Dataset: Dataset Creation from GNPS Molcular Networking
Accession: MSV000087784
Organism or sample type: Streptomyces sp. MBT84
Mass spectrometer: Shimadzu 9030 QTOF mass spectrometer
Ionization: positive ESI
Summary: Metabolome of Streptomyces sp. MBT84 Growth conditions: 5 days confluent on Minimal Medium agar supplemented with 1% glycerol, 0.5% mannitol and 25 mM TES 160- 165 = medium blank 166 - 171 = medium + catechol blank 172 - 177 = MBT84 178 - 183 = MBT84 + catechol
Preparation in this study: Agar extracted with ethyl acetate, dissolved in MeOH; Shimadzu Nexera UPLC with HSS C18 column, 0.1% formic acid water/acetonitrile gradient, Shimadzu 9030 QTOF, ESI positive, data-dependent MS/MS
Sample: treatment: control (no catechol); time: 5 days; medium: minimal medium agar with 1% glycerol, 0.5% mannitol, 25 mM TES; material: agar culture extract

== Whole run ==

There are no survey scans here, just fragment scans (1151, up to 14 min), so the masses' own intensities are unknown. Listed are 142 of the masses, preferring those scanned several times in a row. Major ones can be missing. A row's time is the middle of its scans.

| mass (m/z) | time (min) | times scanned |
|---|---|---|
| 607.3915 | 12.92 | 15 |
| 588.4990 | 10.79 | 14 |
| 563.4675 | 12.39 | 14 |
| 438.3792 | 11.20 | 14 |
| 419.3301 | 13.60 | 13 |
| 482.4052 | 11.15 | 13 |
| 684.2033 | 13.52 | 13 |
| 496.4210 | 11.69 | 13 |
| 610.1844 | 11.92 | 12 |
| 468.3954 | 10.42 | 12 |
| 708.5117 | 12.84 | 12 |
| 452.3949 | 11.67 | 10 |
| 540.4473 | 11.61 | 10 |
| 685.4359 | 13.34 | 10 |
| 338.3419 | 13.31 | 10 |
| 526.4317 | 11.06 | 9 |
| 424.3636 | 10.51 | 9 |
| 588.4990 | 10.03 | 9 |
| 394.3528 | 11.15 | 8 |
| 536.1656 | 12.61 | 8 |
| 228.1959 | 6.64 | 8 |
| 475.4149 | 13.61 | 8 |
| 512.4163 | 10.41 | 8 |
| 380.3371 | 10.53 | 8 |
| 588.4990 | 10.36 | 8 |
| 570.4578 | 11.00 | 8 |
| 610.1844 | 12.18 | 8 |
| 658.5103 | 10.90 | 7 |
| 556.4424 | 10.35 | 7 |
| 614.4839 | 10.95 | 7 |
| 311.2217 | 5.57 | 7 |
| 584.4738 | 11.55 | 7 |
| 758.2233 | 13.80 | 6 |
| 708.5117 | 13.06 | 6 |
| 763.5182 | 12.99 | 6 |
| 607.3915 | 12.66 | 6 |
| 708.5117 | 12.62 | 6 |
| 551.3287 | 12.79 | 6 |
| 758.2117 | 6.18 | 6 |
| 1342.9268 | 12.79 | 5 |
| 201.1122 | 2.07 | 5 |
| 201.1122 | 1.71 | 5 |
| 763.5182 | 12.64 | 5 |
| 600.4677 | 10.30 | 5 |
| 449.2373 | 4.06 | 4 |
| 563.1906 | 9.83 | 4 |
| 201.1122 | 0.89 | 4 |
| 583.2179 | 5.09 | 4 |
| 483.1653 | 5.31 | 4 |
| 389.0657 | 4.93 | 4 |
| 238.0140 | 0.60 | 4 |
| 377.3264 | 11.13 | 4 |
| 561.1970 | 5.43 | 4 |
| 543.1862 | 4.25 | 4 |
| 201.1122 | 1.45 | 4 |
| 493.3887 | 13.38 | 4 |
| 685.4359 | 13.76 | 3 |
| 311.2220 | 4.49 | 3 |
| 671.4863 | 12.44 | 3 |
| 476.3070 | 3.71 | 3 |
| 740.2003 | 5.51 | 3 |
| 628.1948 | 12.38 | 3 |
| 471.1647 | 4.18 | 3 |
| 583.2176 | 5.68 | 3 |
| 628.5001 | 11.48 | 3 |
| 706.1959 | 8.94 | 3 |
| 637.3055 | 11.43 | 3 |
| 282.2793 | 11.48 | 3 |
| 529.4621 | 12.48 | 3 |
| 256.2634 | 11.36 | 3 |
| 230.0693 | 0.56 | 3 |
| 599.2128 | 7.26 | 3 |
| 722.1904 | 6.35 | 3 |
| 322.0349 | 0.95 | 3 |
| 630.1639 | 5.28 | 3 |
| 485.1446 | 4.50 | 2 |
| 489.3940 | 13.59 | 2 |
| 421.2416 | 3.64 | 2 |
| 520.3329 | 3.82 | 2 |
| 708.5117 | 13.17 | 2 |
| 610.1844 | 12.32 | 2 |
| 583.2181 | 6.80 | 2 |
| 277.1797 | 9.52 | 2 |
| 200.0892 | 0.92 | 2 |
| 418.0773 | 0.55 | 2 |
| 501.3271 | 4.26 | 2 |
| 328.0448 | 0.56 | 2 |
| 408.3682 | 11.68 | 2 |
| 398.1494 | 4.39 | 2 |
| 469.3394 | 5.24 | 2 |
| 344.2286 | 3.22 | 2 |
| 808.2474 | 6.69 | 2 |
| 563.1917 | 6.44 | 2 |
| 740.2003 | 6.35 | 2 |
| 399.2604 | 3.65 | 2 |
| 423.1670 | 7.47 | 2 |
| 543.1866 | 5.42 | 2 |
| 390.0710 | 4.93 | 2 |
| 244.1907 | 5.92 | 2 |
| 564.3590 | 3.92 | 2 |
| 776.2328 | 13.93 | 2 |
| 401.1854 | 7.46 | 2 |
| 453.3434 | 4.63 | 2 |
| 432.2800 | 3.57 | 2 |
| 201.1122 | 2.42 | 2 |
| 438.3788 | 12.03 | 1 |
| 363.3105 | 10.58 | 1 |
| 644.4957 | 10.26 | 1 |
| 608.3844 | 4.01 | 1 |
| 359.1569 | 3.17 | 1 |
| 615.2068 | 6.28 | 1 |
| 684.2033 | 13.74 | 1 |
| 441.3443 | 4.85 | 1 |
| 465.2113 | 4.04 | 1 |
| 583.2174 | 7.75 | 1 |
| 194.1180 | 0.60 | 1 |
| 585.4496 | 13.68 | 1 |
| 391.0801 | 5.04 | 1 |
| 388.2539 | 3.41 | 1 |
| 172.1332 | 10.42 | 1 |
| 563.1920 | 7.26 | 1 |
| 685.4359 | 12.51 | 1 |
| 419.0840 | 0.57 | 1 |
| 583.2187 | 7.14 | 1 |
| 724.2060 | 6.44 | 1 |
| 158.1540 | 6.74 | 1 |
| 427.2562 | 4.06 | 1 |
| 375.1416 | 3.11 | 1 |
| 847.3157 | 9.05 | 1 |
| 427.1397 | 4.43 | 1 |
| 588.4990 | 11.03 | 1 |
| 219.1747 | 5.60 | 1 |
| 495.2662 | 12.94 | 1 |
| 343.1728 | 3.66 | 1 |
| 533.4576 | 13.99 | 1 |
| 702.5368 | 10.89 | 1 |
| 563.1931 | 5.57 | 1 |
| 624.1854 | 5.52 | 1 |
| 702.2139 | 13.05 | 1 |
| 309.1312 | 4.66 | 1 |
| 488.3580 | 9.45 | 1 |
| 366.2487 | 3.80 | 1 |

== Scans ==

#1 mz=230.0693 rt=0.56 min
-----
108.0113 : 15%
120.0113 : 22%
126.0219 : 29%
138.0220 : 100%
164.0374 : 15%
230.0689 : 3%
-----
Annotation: C6H15NO6S, seen as [M+H]+. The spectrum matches TES, O=S(=O)(O)CCNC(CO)(CO)CO (MSI level 2).
Assigned peaks:
  m/z 108.0113 C2H6NO2S+
  m/z 120.0113 C3H6NO2S+
  m/z 126.0219 C2H8NO3S+
  m/z 138.0220 C3H8NO3S+
  m/z 164.0374 C5H10NO3S+
  m/z 230.0689 C6H16NO6S+ (precursor)

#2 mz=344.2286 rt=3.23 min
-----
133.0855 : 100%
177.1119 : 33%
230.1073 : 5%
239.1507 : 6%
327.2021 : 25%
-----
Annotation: C14H30O8, seen as [M+NH4]+; assigned to heptaethylene glycol, OCCOCCOCCOCCOCCOCCOCCO. Class: Organooxygen compounds.
Structure candidates for C14H30O8 [M+NH4]+, most likely first:
  99% heptaethylene glycol, OCCOCCOCCOCCOCCOCCOCCO
  1% something else
Assigned peaks:
  m/z 133.0855 C6H13O3+ (piece *CCOCCOCCO)
  m/z 177.1119 C8H17O4+ (piece *CCOCCOCCOCCO)
  m/z 327.2021 C14H31O8+

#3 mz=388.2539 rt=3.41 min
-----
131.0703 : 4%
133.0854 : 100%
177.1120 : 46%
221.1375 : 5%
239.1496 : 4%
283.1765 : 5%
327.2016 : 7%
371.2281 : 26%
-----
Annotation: C16H34O9, seen as [M+NH4]+; assigned to Octaethylene glycol, OCCOCCOCCOCCOCCOCCOCCOCCO.
Structure candidates for C16H34O9 [M+NH4]+, most likely first:
  92% Octaethylene glycol, OCCOCCOCCOCCOCCOCCOCCOCCO
  8% something else
Assigned peaks:
  m/z 131.0703 C6H11O3+
  m/z 133.0854 C6H13O3+ (piece *CCOCCOCCO)
  m/z 177.1120 C8H17O4+ (piece *CCOCCOCCOCCO)
  m/z 327.2016 C14H31O8+ (piece *OCCOCCOCCOCCOCCOCCOCCO)
  m/z 371.2281 C16H35O9+

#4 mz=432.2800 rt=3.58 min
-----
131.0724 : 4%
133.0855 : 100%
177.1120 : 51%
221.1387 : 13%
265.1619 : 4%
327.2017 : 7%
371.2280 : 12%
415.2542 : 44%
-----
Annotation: C18H38O10, seen as [M+NH4]+; assigned to Nonaethylene glycol, OCCOCCOCCOCCOCCOCCOCCOCCOCCO.
Structure candidates for C18H38O10 [M+NH4]+, most likely first:
  92% Nonaethylene glycol, OCCOCCOCCOCCOCCOCCOCCOCCOCCO
  8% something else
Assigned peaks:
  m/z 133.0855 C6H13O3+ (piece *CCOCCOCCO)
  m/z 177.1120 C8H17O4+ (piece *CCOCCOCCOCCO)
  m/z 221.1387 C10H21O5+ (piece *CCOCCOCCOCCOCCO)
  m/z 327.2017 C14H31O8+ (piece *OCCOCCOCCOCCOCCOCCOCCO)
  m/z 371.2280 C16H35O9+ (piece *OCCOCCOCCOCCOCCOCCOCCOCCO)
  m/z 415.2542 C18H39O10+

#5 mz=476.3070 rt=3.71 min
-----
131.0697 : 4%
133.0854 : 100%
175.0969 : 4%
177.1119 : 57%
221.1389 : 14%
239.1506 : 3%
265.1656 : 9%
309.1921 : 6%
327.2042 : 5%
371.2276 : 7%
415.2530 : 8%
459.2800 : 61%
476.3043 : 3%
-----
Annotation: Likely decaethylene glycol, OCCOCCOCCOCCOCCOCCOCCOCCOCCOCCO (C20H42O11, [M+NH4]+). Class: Organooxygen compounds.
Structure candidates for C20H42O11 [M+NH4]+, most likely first:
  86% decaethylene glycol, OCCOCCOCCOCCOCCOCCOCCOCCOCCOCCO
  14% something else
Assigned peaks:
  m/z 133.0854 C6H13O3+ (piece *CCOCCOCCO)
  m/z 177.1119 C8H17O4+ (piece *CCOCCOCCOCCO)
  m/z 221.1389 C10H21O5+ (piece *CCOCCOCCOCCOCCO)
  m/z 371.2276 C16H35O9+ (piece *OCCOCCOCCOCCOCCOCCOCCOCCO)
  m/z 415.2530 C18H39O10+ (piece *OCCOCCOCCOCCOCCOCCOCCOCCOCCO)
  m/z 459.2800 C20H43O11+
  m/z 476.3043 C20H46NO11+ (precursor)

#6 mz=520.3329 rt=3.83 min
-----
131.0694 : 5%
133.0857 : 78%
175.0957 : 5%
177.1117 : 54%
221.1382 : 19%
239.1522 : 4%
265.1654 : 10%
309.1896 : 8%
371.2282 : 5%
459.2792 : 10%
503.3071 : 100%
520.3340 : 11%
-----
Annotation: Likely undecaethylene glycol, OCCOCCOCCOCCOCCOCCOCCOCCOCCOCCOCCO (C22H46O12, [M+NH4]+).
Structure candidates for C22H46O12 [M+NH4]+, most likely first:
  82% undecaethylene glycol, OCCOCCOCCOCCOCCOCCOCCOCCOCCOCCOCCO
  18% something else
Assigned peaks:
  m/z 131.0694 C6H11O3+
  m/z 133.0857 C6H13O3+ (piece *CCOCCOCCO)
  m/z 175.0957 C8H15O4+
  m/z 177.1117 C8H17O4+ (piece *CCOCCOCCOCCO)
  m/z 221.1382 C10H21O5+ (piece *CCOCCOCCOCCOCCO)
  m/z 265.1654 C12H25O6+ (piece *CCOCCOCCOCCOCCOCCO)
  m/z 371.2282 C16H35O9+ (piece *OCCOCCOCCOCCOCCOCCOCCOCCO)
  m/z 459.2792 C20H43O11+ (piece *OCCOCCOCCOCCOCCOCCOCCOCCOCCOCCO)
  m/z 503.3071 C22H47O12+
  m/z 520.3340 C22H50NO12+ (precursor)

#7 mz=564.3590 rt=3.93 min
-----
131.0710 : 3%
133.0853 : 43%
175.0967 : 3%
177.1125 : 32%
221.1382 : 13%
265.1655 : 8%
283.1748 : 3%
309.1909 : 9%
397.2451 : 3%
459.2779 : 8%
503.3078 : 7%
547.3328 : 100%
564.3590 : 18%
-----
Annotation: Likely dodecaethylene glycol, OCCOCCOCCOCCOCCOCCOCCOCCOCCOCCOCCOCCO (C24H50O13, [M+NH4]+).
Structure candidates for C24H50O13 [M+NH4]+, most likely first:
  80% dodecaethylene glycol, OCCOCCOCCOCCOCCOCCOCCOCCOCCOCCOCCOCCO
  20% something else
Assigned peaks:
  m/z 133.0853 C6H13O3+ (piece *CCOCCOCCO)
  m/z 177.1125 C8H17O4+ (piece *CCOCCOCCOCCO)
  m/z 221.1382 C10H21O5+ (piece *CCOCCOCCOCCOCCO)
  m/z 265.1655 C12H25O6+ (piece *CCOCCOCCOCCOCCOCCO)
  m/z 309.1909 C14H29O7+ (piece *CCOCCOCCOCCOCCOCCOCCO)
  m/z 459.2779 C20H43O11+ (piece *OCCOCCOCCOCCOCCOCCOCCOCCOCCOCCO)
  m/z 503.3078 C22H47O12+ (piece *OCCOCCOCCOCCOCCOCCOCCOCCOCCOCCOCCO)
  m/z 547.3328 C24H51O13+
  m/z 564.3590 C24H54NO13+ (precursor)

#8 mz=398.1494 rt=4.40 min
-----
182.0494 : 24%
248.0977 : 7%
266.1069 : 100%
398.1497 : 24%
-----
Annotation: Likely 2-Methylthioribosyl-trans-zeatin, CSc1nc(NCC=C(C)CO)c2ncn(C3OC(CO)C(O)C3O)c2n1 (C16H23N5O5S, [M+H]+).
Structure candidates for C16H23N5O5S [M+H]+, most likely first:
  71% 2-Methylthioribosyl-trans-zeatin, CSc1nc(NCC=C(C)CO)c2ncn(C3OC(CO)C(O)C3O)c2n1
  29% something else
Assigned peaks:
  m/z 182.0494 C6H8N5S+
  m/z 266.1069 C11H16N5OS+ (piece *n1cnc2c(NCC=C(C)CO)nc(SC)nc21)
  m/z 398.1497 C16H24N5O5S+ (precursor)

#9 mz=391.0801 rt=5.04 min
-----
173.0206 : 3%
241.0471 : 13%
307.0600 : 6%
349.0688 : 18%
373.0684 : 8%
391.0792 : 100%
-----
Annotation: Likely Cc1cc(O)cc(O)c1C(=O)c1c(O)cccc1Cc1cc(O)cc(=O)o1 (C20H16O7, [M+Na]+).
Structure candidates for C20H16O7 [M+Na]+, most likely first:
  81% Cc1cc(O)cc(O)c1C(=O)c1c(O)cccc1Cc1cc(O)cc(=O)o1
  19% something else
Assigned peaks:
  m/z 173.0206 C8H6NaO3+
  m/z 241.0471 C12H10NaO4+
  m/z 307.0600 C18H11O5+
  m/z 349.0688 C18H14NaO6+
  m/z 373.0684 C20H14NaO6+
  m/z 391.0792 C20H16NaO7+ (precursor)

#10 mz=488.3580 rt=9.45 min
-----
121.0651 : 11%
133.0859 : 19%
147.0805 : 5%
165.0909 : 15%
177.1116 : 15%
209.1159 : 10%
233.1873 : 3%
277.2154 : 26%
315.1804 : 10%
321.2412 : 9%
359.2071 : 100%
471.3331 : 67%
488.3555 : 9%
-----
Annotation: Likely CC(C)(C)CC(C)(C)c1ccc(OCCOCCOCCOCCOCCOCCO)cc1 (C26H46O7, [M+NH4]+). Class: Benzene and substituted derivatives.
Structure candidates for C26H46O7 [M+NH4]+, most likely first:
  78% CC(C)(C)CC(C)(C)c1ccc(OCCOCCOCCOCCOCCOCCO)cc1
  22% something else
Assigned peaks:
  m/z 121.0651 C8H9O+
  m/z 147.0805 C10H11O+
  m/z 165.0909 C10H13O2+
  m/z 315.1804 C16H27O6+
  m/z 359.2071 C18H31O7+ (piece *c1ccc(OCCOCCOCCOCCOCCOCCO)cc1)
  m/z 471.3331 C26H47O7+
  m/z 488.3555 C26H50NO7+ (precursor)

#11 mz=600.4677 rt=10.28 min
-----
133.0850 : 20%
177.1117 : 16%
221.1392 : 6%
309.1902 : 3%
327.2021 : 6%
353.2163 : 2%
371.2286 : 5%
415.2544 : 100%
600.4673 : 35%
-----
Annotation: Likely Polidocanol, CCCCCCCCCCCCOCCOCCOCCOCCOCCOCCOCCOCCOCCO or a close isomer (C30H62O10, [M+NH4]+).
Assigned peaks:
  m/z 133.0850 C6H13O3+
  m/z 177.1117 C8H17O4+
  m/z 327.2021 C14H31O8+
  m/z 371.2286 C16H35O9+
  m/z 415.2544 C18H39O10+
  m/z 600.4673 C30H66NO10+ (precursor)

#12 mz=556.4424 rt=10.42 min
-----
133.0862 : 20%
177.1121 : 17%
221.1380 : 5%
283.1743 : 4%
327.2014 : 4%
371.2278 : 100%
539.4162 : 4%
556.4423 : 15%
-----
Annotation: Likely Octaethylene glycol monododecyl ether, CCCCCCCCCCCCOCCOCCOCCOCCOCCOCCOCCOCCO or a close isomer (C28H58O9, [M+NH4]+).
Assigned peaks:
  m/z 133.0862 C6H13O3+
  m/z 177.1121 C8H17O4+
  m/z 221.1380 C10H21O5+
  m/z 283.1743 C12H27O7+
  m/z 371.2278 C16H35O9+
  m/z 539.4162 C28H59O9+
  m/z 556.4423 C28H62NO9+ (precursor)

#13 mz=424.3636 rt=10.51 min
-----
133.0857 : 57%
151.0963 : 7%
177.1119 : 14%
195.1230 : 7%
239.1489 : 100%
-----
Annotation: Likely Laureth-5, CCCCCCCCCCCCOCCOCCOCCOCCOCCO or a close isomer (C22H46O6, [M+NH4]+).
Structure candidates for C22H46O6 [M+NH4]+, most likely first:
  44% Laureth-5, CCCCCCCCCCCCOCCOCCOCCOCCOCCO
  17% CCCCCCCCCCC(C)OCCOCCOCCOCCOCCO
  4% CCCCCCCCCC(CC)OCCOCCOCCOCCOCCO
  3% CCCCCCCC(CCCC)OCCOCCOCCOCCOCCO
  32% something else
Assigned peaks:
  m/z 151.0963 C6H15O4+
  m/z 195.1230 C8H19O5+
  m/z 239.1489 C10H23O6+

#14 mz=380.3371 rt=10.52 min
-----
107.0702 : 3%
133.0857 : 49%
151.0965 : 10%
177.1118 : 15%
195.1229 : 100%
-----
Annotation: [M+NH4]+ of C20H42O5; a weak lead is 3,6,9,12-Tetraoxatetracosan-1-ol, CCCCCCCCCCCCOCCOCCOCCOCCO or something close to it.
Assigned peaks:
  m/z 151.0965 C6H15O4+
  m/z 195.1229 C8H19O5+

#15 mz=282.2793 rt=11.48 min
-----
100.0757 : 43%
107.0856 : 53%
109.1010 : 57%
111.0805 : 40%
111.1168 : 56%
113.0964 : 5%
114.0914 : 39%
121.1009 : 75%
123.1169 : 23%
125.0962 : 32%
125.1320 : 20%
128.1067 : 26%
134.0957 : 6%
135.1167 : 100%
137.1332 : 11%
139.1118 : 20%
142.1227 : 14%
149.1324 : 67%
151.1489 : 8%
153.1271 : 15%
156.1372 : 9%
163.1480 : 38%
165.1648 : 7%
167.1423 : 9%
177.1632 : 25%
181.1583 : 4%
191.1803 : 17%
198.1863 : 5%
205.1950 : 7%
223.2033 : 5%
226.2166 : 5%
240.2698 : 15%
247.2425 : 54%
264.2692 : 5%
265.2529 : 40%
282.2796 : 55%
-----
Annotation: A weak lead: FA 18:1 amide, C18H35NO, [M+H]+.
Assigned peaks:
  m/z 100.0757 C5H10NO+
  m/z 107.0856 C8H11+
  m/z 109.1010 C8H13+
  m/z 111.0805 C7H11O+
  m/z 111.1168 C8H15+
  m/z 113.0964 C7H13O+
  m/z 114.0914 C6H12NO+
  m/z 121.1009 C9H13+
  m/z 123.1169 C9H15+
  m/z 125.0962 C8H13O+
  m/z 125.1320 C9H17+
  m/z 128.1067 C7H14NO+
  m/z 135.1167 C10H15+
  m/z 137.1332 C10H17+
  m/z 139.1118 C9H15O+
  m/z 142.1227 C8H16NO+
  m/z 149.1324 C11H17+
  m/z 151.1489 C11H19+
  m/z 153.1271 C10H17O+
  m/z 156.1372 C9H18NO+
  m/z 167.1423 C11H19O+
  m/z 181.1583 C12H21O+
  m/z 205.1950 C15H25+
  m/z 226.2166 C14H28NO+
  m/z 247.2425 C18H31+
  m/z 264.2692 C18H34N+
  m/z 265.2529 C18H33O+
  m/z 282.2796 C18H36NO+ (precursor)

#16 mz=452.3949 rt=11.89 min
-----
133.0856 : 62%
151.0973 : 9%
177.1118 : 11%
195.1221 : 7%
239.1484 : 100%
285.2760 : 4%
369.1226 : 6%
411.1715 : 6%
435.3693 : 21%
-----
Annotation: [M+NH4]+ of C24H50O6; a weak lead is CCCCCCCCCCCCCCOCCOCCOCCOCCOCCO or something close to it.
Structure candidates for C24H50O6 [M+NH4]+, most likely first:
  43% CCCCCCCCCCCCCCOCCOCCOCCOCCOCCO
  5% CCCCCCCCCCCCC(C)OCCOCCOCCOCCOCCO (in silico)
  52% something else
Assigned peaks:
  m/z 151.0973 C6H15O4+
  m/z 195.1221 C8H19O5+
  m/z 239.1484 C10H23O6+
  m/z 435.3693 C24H51O6+

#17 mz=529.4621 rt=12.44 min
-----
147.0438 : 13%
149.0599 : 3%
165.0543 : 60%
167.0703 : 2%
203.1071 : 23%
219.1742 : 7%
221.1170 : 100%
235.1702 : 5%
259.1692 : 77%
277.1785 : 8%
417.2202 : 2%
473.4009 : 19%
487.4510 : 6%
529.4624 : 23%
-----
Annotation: [M+H]+ of C35H60O3; a weak lead is CCCCCCCCCCCCCCCCCCOC(=O)C=Cc1cc(C(C)(C)C)c(O)c(C(C)(C)C)c1 or something close to it.
Assigned peaks:
  m/z 147.0438 C9H7O2+
  m/z 165.0543 C9H9O3+
  m/z 203.1071 C13H15O2+
  m/z 219.1742 C15H23O+
  m/z 221.1170 C13H17O3+
  m/z 259.1692 C17H23O2+
  m/z 277.1785 C17H25O3+
  m/z 487.4510 C33H59O2+
  m/z 529.4624 C35H61O3+ (precursor)

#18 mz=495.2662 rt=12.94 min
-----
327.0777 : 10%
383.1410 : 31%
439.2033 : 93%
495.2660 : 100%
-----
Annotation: [M+H]+ of C30H39O4P; best candidate, uncertain: tris(4-tert-butylphenyl) phosphate, CC(C)(C)c1ccc(OP(=O)(Oc2ccc(C(C)(C)C)cc2)Oc2ccc(C(C)(C)C)cc2)cc1.
Structure candidates for C30H39O4P [M+H]+, most likely first:
  53% tris(4-tert-butylphenyl) phosphate, CC(C)(C)c1ccc(OP(=O)(Oc2ccc(C(C)(C)C)cc2)Oc2ccc(C(C)(C)C)cc2)cc1
  9% Tris(tert-butylphenyl) phosphate, CC(C)(C)c1ccccc1OP(=O)(Oc1ccccc1C(C)(C)C)Oc1ccccc1C(C)(C)C
  6% tris[4-(2-methylpropyl)phenyl] phosphate, CC(C)Cc1ccc(OP(=O)(Oc2ccc(CC(C)C)cc2)Oc2ccc(CC(C)C)cc2)cc1
  32% something else
Assigned peaks:
  m/z 327.0777 C18H16O4P+
  m/z 383.1410 C22H24O4P+
  m/z 439.2033 C26H32O4P+
  m/z 495.2660 C30H40O4P+ (precursor)

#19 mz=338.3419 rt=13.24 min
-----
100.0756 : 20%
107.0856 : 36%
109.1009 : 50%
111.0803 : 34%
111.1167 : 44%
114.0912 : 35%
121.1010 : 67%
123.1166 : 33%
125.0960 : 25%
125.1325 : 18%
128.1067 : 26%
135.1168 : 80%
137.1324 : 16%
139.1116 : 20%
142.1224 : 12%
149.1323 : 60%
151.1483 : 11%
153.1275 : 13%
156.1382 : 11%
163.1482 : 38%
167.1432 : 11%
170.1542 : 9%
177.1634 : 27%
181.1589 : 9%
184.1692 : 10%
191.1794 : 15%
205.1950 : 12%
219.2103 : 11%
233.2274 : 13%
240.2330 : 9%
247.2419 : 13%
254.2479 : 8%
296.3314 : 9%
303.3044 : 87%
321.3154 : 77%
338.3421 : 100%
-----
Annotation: Lipid FA 22:1 amide (C22H43NO, [M+H]+), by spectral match.
Assigned peaks:
  m/z 109.1009 C8H13+
  m/z 111.1167 C8H15+
  m/z 114.0912 C6H12NO+
  m/z 121.1010 C9H13+
  m/z 123.1166 C9H15+
  m/z 125.1325 C9H17+
  m/z 128.1067 C7H14NO+
  m/z 135.1168 C10H15+
  m/z 137.1324 C10H17+
  m/z 139.1116 C9H15O+
  m/z 142.1224 C8H16NO+
  m/z 149.1323 C11H17+
  m/z 151.1483 C11H19+
  m/z 153.1275 C10H17O+
  m/z 156.1382 C9H18NO+
  m/z 163.1482 C12H19+
  m/z 167.1432 C11H19O+
  m/z 170.1542 C10H20NO+
  m/z 177.1634 C13H21+
  m/z 181.1589 C12H21O+
  m/z 184.1692 C11H22NO+
  m/z 240.2330 C15H30NO+
  m/z 254.2479 C16H32NO+
  m/z 303.3044 C22H39+
  m/z 321.3154 C22H41O+
  m/z 338.3421 C22H44NO+ (precursor)

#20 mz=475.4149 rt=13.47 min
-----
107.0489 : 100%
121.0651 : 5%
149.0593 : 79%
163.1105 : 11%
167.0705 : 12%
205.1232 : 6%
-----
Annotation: Likely octadecyl 3-(3-tert-butyl-4-hydroxyphenyl)propanoate, CCCCCCCCCCCCCCCCCCOC(=O)CCc1ccc(O)c(C(C)(C)C)c1 or a close isomer (C31H54O3, [M+H]+).
Assigned peaks:
  m/z 107.0489 C7H7O+
  m/z 121.0651 C8H9O+
  m/z 149.0593 C9H9O2+
  m/z 167.0705 C9H11O3+

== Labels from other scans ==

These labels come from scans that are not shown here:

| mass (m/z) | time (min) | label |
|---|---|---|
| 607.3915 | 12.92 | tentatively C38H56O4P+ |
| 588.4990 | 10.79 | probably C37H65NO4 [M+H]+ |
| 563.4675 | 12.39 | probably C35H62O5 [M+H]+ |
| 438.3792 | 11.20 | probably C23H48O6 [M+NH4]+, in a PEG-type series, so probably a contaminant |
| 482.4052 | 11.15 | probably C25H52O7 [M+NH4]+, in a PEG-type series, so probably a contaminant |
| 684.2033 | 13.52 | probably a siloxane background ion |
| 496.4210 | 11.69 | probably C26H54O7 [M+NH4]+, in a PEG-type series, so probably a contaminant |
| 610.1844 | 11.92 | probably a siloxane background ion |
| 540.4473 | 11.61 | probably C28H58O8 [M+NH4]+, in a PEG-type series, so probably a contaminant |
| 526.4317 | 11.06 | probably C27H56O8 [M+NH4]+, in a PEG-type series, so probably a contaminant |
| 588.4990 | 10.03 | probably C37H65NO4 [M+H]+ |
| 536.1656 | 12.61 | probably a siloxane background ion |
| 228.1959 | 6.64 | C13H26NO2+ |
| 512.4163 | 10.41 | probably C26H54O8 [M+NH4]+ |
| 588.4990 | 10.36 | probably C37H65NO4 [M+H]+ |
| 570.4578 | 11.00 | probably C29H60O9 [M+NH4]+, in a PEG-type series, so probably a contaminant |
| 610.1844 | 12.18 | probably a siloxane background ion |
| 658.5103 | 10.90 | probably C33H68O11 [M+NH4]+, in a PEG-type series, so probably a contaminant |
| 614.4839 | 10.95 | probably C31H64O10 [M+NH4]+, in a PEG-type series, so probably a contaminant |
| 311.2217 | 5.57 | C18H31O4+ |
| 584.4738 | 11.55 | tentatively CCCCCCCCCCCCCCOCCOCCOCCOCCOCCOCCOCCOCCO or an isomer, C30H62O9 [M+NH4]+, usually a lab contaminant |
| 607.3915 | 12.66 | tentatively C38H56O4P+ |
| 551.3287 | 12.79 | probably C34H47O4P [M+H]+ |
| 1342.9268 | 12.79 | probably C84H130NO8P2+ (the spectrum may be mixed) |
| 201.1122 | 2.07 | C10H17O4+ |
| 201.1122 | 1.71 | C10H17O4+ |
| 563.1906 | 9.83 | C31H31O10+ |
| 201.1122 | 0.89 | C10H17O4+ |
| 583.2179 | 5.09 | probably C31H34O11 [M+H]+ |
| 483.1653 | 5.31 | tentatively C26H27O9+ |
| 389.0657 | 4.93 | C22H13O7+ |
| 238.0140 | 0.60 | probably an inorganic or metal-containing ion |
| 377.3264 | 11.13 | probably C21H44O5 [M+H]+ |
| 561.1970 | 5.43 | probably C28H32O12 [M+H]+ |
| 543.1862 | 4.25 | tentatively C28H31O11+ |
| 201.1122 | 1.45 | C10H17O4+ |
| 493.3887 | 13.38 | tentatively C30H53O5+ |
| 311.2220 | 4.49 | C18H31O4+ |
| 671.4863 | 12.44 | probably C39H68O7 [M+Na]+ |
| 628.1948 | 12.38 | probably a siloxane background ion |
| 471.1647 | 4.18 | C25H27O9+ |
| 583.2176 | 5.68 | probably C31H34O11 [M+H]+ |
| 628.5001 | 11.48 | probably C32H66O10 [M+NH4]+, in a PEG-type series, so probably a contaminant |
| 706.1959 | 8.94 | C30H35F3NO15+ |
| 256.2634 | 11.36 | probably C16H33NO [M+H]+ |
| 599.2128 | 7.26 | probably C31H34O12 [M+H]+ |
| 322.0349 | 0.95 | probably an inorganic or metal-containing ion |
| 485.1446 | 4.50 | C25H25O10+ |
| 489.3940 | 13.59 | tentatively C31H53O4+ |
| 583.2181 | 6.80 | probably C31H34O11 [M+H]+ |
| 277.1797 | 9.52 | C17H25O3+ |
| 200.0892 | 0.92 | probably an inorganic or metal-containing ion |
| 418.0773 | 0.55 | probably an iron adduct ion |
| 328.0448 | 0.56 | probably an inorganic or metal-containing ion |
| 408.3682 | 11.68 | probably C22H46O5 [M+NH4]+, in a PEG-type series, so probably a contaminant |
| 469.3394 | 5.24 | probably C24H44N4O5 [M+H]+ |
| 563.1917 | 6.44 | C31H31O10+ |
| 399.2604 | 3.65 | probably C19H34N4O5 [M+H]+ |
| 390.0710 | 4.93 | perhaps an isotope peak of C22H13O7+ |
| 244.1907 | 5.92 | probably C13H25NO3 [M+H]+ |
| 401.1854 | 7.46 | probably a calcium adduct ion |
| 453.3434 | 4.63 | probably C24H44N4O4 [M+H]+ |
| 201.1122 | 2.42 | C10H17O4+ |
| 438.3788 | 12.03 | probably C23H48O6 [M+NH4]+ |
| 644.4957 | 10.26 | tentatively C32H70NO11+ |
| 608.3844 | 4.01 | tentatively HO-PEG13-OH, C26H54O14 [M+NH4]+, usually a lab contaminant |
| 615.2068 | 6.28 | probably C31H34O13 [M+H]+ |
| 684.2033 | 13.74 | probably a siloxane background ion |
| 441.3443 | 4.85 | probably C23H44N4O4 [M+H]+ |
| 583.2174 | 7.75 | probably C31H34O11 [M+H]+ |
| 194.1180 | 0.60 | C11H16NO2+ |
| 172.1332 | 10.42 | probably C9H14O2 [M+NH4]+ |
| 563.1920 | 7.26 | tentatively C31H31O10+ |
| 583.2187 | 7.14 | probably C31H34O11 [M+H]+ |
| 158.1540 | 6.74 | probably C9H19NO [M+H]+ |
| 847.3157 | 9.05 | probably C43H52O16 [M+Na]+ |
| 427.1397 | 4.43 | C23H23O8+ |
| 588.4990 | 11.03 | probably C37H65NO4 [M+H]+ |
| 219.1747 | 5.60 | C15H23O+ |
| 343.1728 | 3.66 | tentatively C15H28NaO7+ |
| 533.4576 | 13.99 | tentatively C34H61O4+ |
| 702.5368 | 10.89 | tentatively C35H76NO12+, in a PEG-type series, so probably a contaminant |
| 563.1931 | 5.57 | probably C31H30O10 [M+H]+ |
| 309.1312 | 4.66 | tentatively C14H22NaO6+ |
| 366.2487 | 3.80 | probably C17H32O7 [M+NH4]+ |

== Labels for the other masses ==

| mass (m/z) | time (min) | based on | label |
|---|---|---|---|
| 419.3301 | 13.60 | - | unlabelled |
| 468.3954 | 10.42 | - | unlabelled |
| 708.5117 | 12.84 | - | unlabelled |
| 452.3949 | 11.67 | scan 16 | tentatively CCCCCCCCCCCCCCOCCOCCOCCOCCOCCO or an isomer, C24H50O6 [M+NH4]+, usually a lab contaminant |
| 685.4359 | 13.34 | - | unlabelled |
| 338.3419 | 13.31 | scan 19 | putatively FA 22:1 amide, C22H43NO [M+H]+, usually a lab contaminant |
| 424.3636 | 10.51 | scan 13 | likely Laureth-5 or an isomer, C22H46O6 [M+NH4]+, usually a lab contaminant |
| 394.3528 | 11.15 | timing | probably [M+NH4]+ of the molecule that gives 377.3264 (C21H44O5) |
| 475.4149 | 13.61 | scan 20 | likely octadecyl 3-(3-tert-butyl-4-hydroxyphenyl)propanoate or an isomer, C31H54O3 [M+H]+, usually a lab contaminant |
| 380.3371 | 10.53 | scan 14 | tentatively 3,6,9,12-Tetraoxatetracosan-1-ol or an isomer, C20H42O5 [M+NH4]+, usually a lab contaminant |
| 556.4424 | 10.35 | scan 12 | likely Octaethylene glycol monododecyl ether or an isomer, C28H58O9 [M+NH4]+, usually a lab contaminant |
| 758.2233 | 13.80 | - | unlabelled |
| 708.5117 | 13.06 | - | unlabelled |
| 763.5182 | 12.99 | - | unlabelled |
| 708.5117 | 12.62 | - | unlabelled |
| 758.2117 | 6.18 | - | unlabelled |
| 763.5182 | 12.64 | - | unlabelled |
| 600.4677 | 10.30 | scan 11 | likely Polidocanol or an isomer, C30H62O10 [M+NH4]+, usually a lab contaminant |
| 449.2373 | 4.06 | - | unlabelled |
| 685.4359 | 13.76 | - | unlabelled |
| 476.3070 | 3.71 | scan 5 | likely decaethylene glycol, C20H42O11 [M+NH4]+, usually a lab contaminant |
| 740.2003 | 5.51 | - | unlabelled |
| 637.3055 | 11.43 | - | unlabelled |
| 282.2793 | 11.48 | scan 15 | tentatively FA 18:1 amide, C18H35NO [M+H]+, usually a lab contaminant |
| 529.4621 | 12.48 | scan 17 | tentatively CCCCCCCCCCCCCCCCCCOC(=O)C=Cc1cc(C(C)(C)C)c(O)c(C(C)(C)C)c1 or an isomer, C35H60O3 [M+H]+, usually a lab contaminant |
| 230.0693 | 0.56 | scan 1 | putatively TES, C6H15NO6S [M+H]+, usually a lab contaminant |
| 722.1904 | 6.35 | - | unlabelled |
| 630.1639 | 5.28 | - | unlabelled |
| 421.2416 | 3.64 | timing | probably [M+Na]+ of the molecule that gives 399.2604 (C19H34N4O5) |
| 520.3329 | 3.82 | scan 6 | likely undecaethylene glycol, C22H46O12 [M+NH4]+, usually a lab contaminant |
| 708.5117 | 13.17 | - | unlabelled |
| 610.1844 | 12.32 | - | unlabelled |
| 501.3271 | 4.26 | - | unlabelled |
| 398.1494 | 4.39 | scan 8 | likely 2-Methylthioribosyl-trans-zeatin, C16H23N5O5S [M+H]+ |
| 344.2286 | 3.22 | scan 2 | heptaethylene glycol, C14H30O8 [M+NH4]+, usually a lab contaminant |
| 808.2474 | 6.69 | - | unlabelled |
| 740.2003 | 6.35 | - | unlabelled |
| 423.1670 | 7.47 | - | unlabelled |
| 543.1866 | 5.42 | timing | probably [M+H-H2O]+ of the molecule that gives 561.1970 (C28H32O12) |
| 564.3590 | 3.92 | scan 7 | likely dodecaethylene glycol, C24H50O13 [M+NH4]+, usually a lab contaminant |
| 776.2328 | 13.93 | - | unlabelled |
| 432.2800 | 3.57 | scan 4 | Nonaethylene glycol, C18H38O10 [M+NH4]+, usually a lab contaminant |
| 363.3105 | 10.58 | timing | probably [M+H]+ of the molecule that gives 380.3371 (tentatively 3,6,9,12-Tetraoxatetracosan-1-ol or an isomer), usually a lab contaminant |
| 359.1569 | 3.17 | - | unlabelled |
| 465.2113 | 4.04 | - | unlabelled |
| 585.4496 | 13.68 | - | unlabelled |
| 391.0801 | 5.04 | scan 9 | likely Cc1cc(O)cc(O)c1C(=O)c1c(O)cccc1Cc1cc(O)cc(=O)o1, C20H16O7 [M+Na]+ |
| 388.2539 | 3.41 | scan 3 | Octaethylene glycol, C16H34O9 [M+NH4]+, usually a lab contaminant |
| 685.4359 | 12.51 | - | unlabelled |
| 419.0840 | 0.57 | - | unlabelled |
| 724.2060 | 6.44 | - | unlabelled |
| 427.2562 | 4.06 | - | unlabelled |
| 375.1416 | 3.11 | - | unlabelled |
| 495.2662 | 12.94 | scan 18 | tentatively tris(4-tert-butylphenyl) phosphate, C30H39O4P [M+H]+, usually a lab contaminant |
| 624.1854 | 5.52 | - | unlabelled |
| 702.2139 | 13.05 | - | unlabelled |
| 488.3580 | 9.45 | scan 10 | likely CC(C)(C)CC(C)(C)c1ccc(OCCOCCOCCOCCOCCOCCO)cc1, C26H46O7 [M+NH4]+, usually a lab contaminant |

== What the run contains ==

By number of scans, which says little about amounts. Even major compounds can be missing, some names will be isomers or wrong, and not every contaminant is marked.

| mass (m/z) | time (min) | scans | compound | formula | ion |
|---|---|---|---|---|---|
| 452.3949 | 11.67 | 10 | tentatively CCCCCCCCCCCCCCOCCOCCOCCOCCOCCO or an isomer, usually a lab contaminant | C24H50O6 | [M+NH4]+ |
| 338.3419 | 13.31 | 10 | putatively FA 22:1 amide, usually a lab contaminant | C22H43NO | [M+H]+ |
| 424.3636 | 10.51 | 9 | likely Laureth-5 or an isomer, usually a lab contaminant | C22H46O6 | [M+NH4]+ |
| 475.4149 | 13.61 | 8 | likely octadecyl 3-(3-tert-butyl-4-hydroxyphenyl)propanoate or an isomer, usually a lab contaminant | C31H54O3 | [M+H]+ |
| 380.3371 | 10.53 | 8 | tentatively 3,6,9,12-Tetraoxatetracosan-1-ol or an isomer, usually a lab contaminant | C20H42O5 | [M+NH4]+ |
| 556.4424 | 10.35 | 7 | likely Octaethylene glycol monododecyl ether or an isomer, usually a lab contaminant | C28H58O9 | [M+NH4]+ |
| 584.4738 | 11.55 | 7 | tentatively CCCCCCCCCCCCCCOCCOCCOCCOCCOCCOCCOCCOCCO or an isomer, usually a lab contaminant | C30H62O9 | [M+NH4]+ |
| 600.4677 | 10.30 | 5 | likely Polidocanol or an isomer, usually a lab contaminant | C30H62O10 | [M+NH4]+ |
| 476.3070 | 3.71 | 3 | likely decaethylene glycol, usually a lab contaminant | C20H42O11 | [M+NH4]+ |
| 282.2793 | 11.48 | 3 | tentatively FA 18:1 amide, usually a lab contaminant | C18H35NO | [M+H]+ |
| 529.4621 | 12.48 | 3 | tentatively CCCCCCCCCCCCCCCCCCOC(=O)C=Cc1cc(C(C)(C)C)c(O)c(C(C)(C)C)c1 or an isomer, usually a lab contaminant | C35H60O3 | [M+H]+ |
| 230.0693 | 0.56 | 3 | putatively TES, usually a lab contaminant | C6H15NO6S | [M+H]+ |
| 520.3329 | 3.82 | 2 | likely undecaethylene glycol, usually a lab contaminant | C22H46O12 | [M+NH4]+ |
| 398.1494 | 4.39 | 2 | likely 2-Methylthioribosyl-trans-zeatin | C16H23N5O5S | [M+H]+ |
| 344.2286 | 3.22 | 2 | heptaethylene glycol, usually a lab contaminant | C14H30O8 | [M+NH4]+ |
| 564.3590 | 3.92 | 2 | likely dodecaethylene glycol, usually a lab contaminant | C24H50O13 | [M+NH4]+ |
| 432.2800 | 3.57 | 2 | Nonaethylene glycol, usually a lab contaminant | C18H38O10 | [M+NH4]+ |
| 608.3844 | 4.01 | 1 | tentatively HO-PEG13-OH, usually a lab contaminant | C26H54O14 | [M+NH4]+ |
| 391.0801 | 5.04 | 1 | likely Cc1cc(O)cc(O)c1C(=O)c1c(O)cccc1Cc1cc(O)cc(=O)o1 | C20H16O7 | [M+Na]+ |
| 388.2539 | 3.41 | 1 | Octaethylene glycol, usually a lab contaminant | C16H34O9 | [M+NH4]+ |
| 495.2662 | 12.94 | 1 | tentatively tris(4-tert-butylphenyl) phosphate, usually a lab contaminant | C30H39O4P | [M+H]+ |
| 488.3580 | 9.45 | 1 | likely CC(C)(C)CC(C)(C)c1ccc(OCCOCCOCCOCCOCCOCCO)cc1, usually a lab contaminant | C26H46O7 | [M+NH4]+ |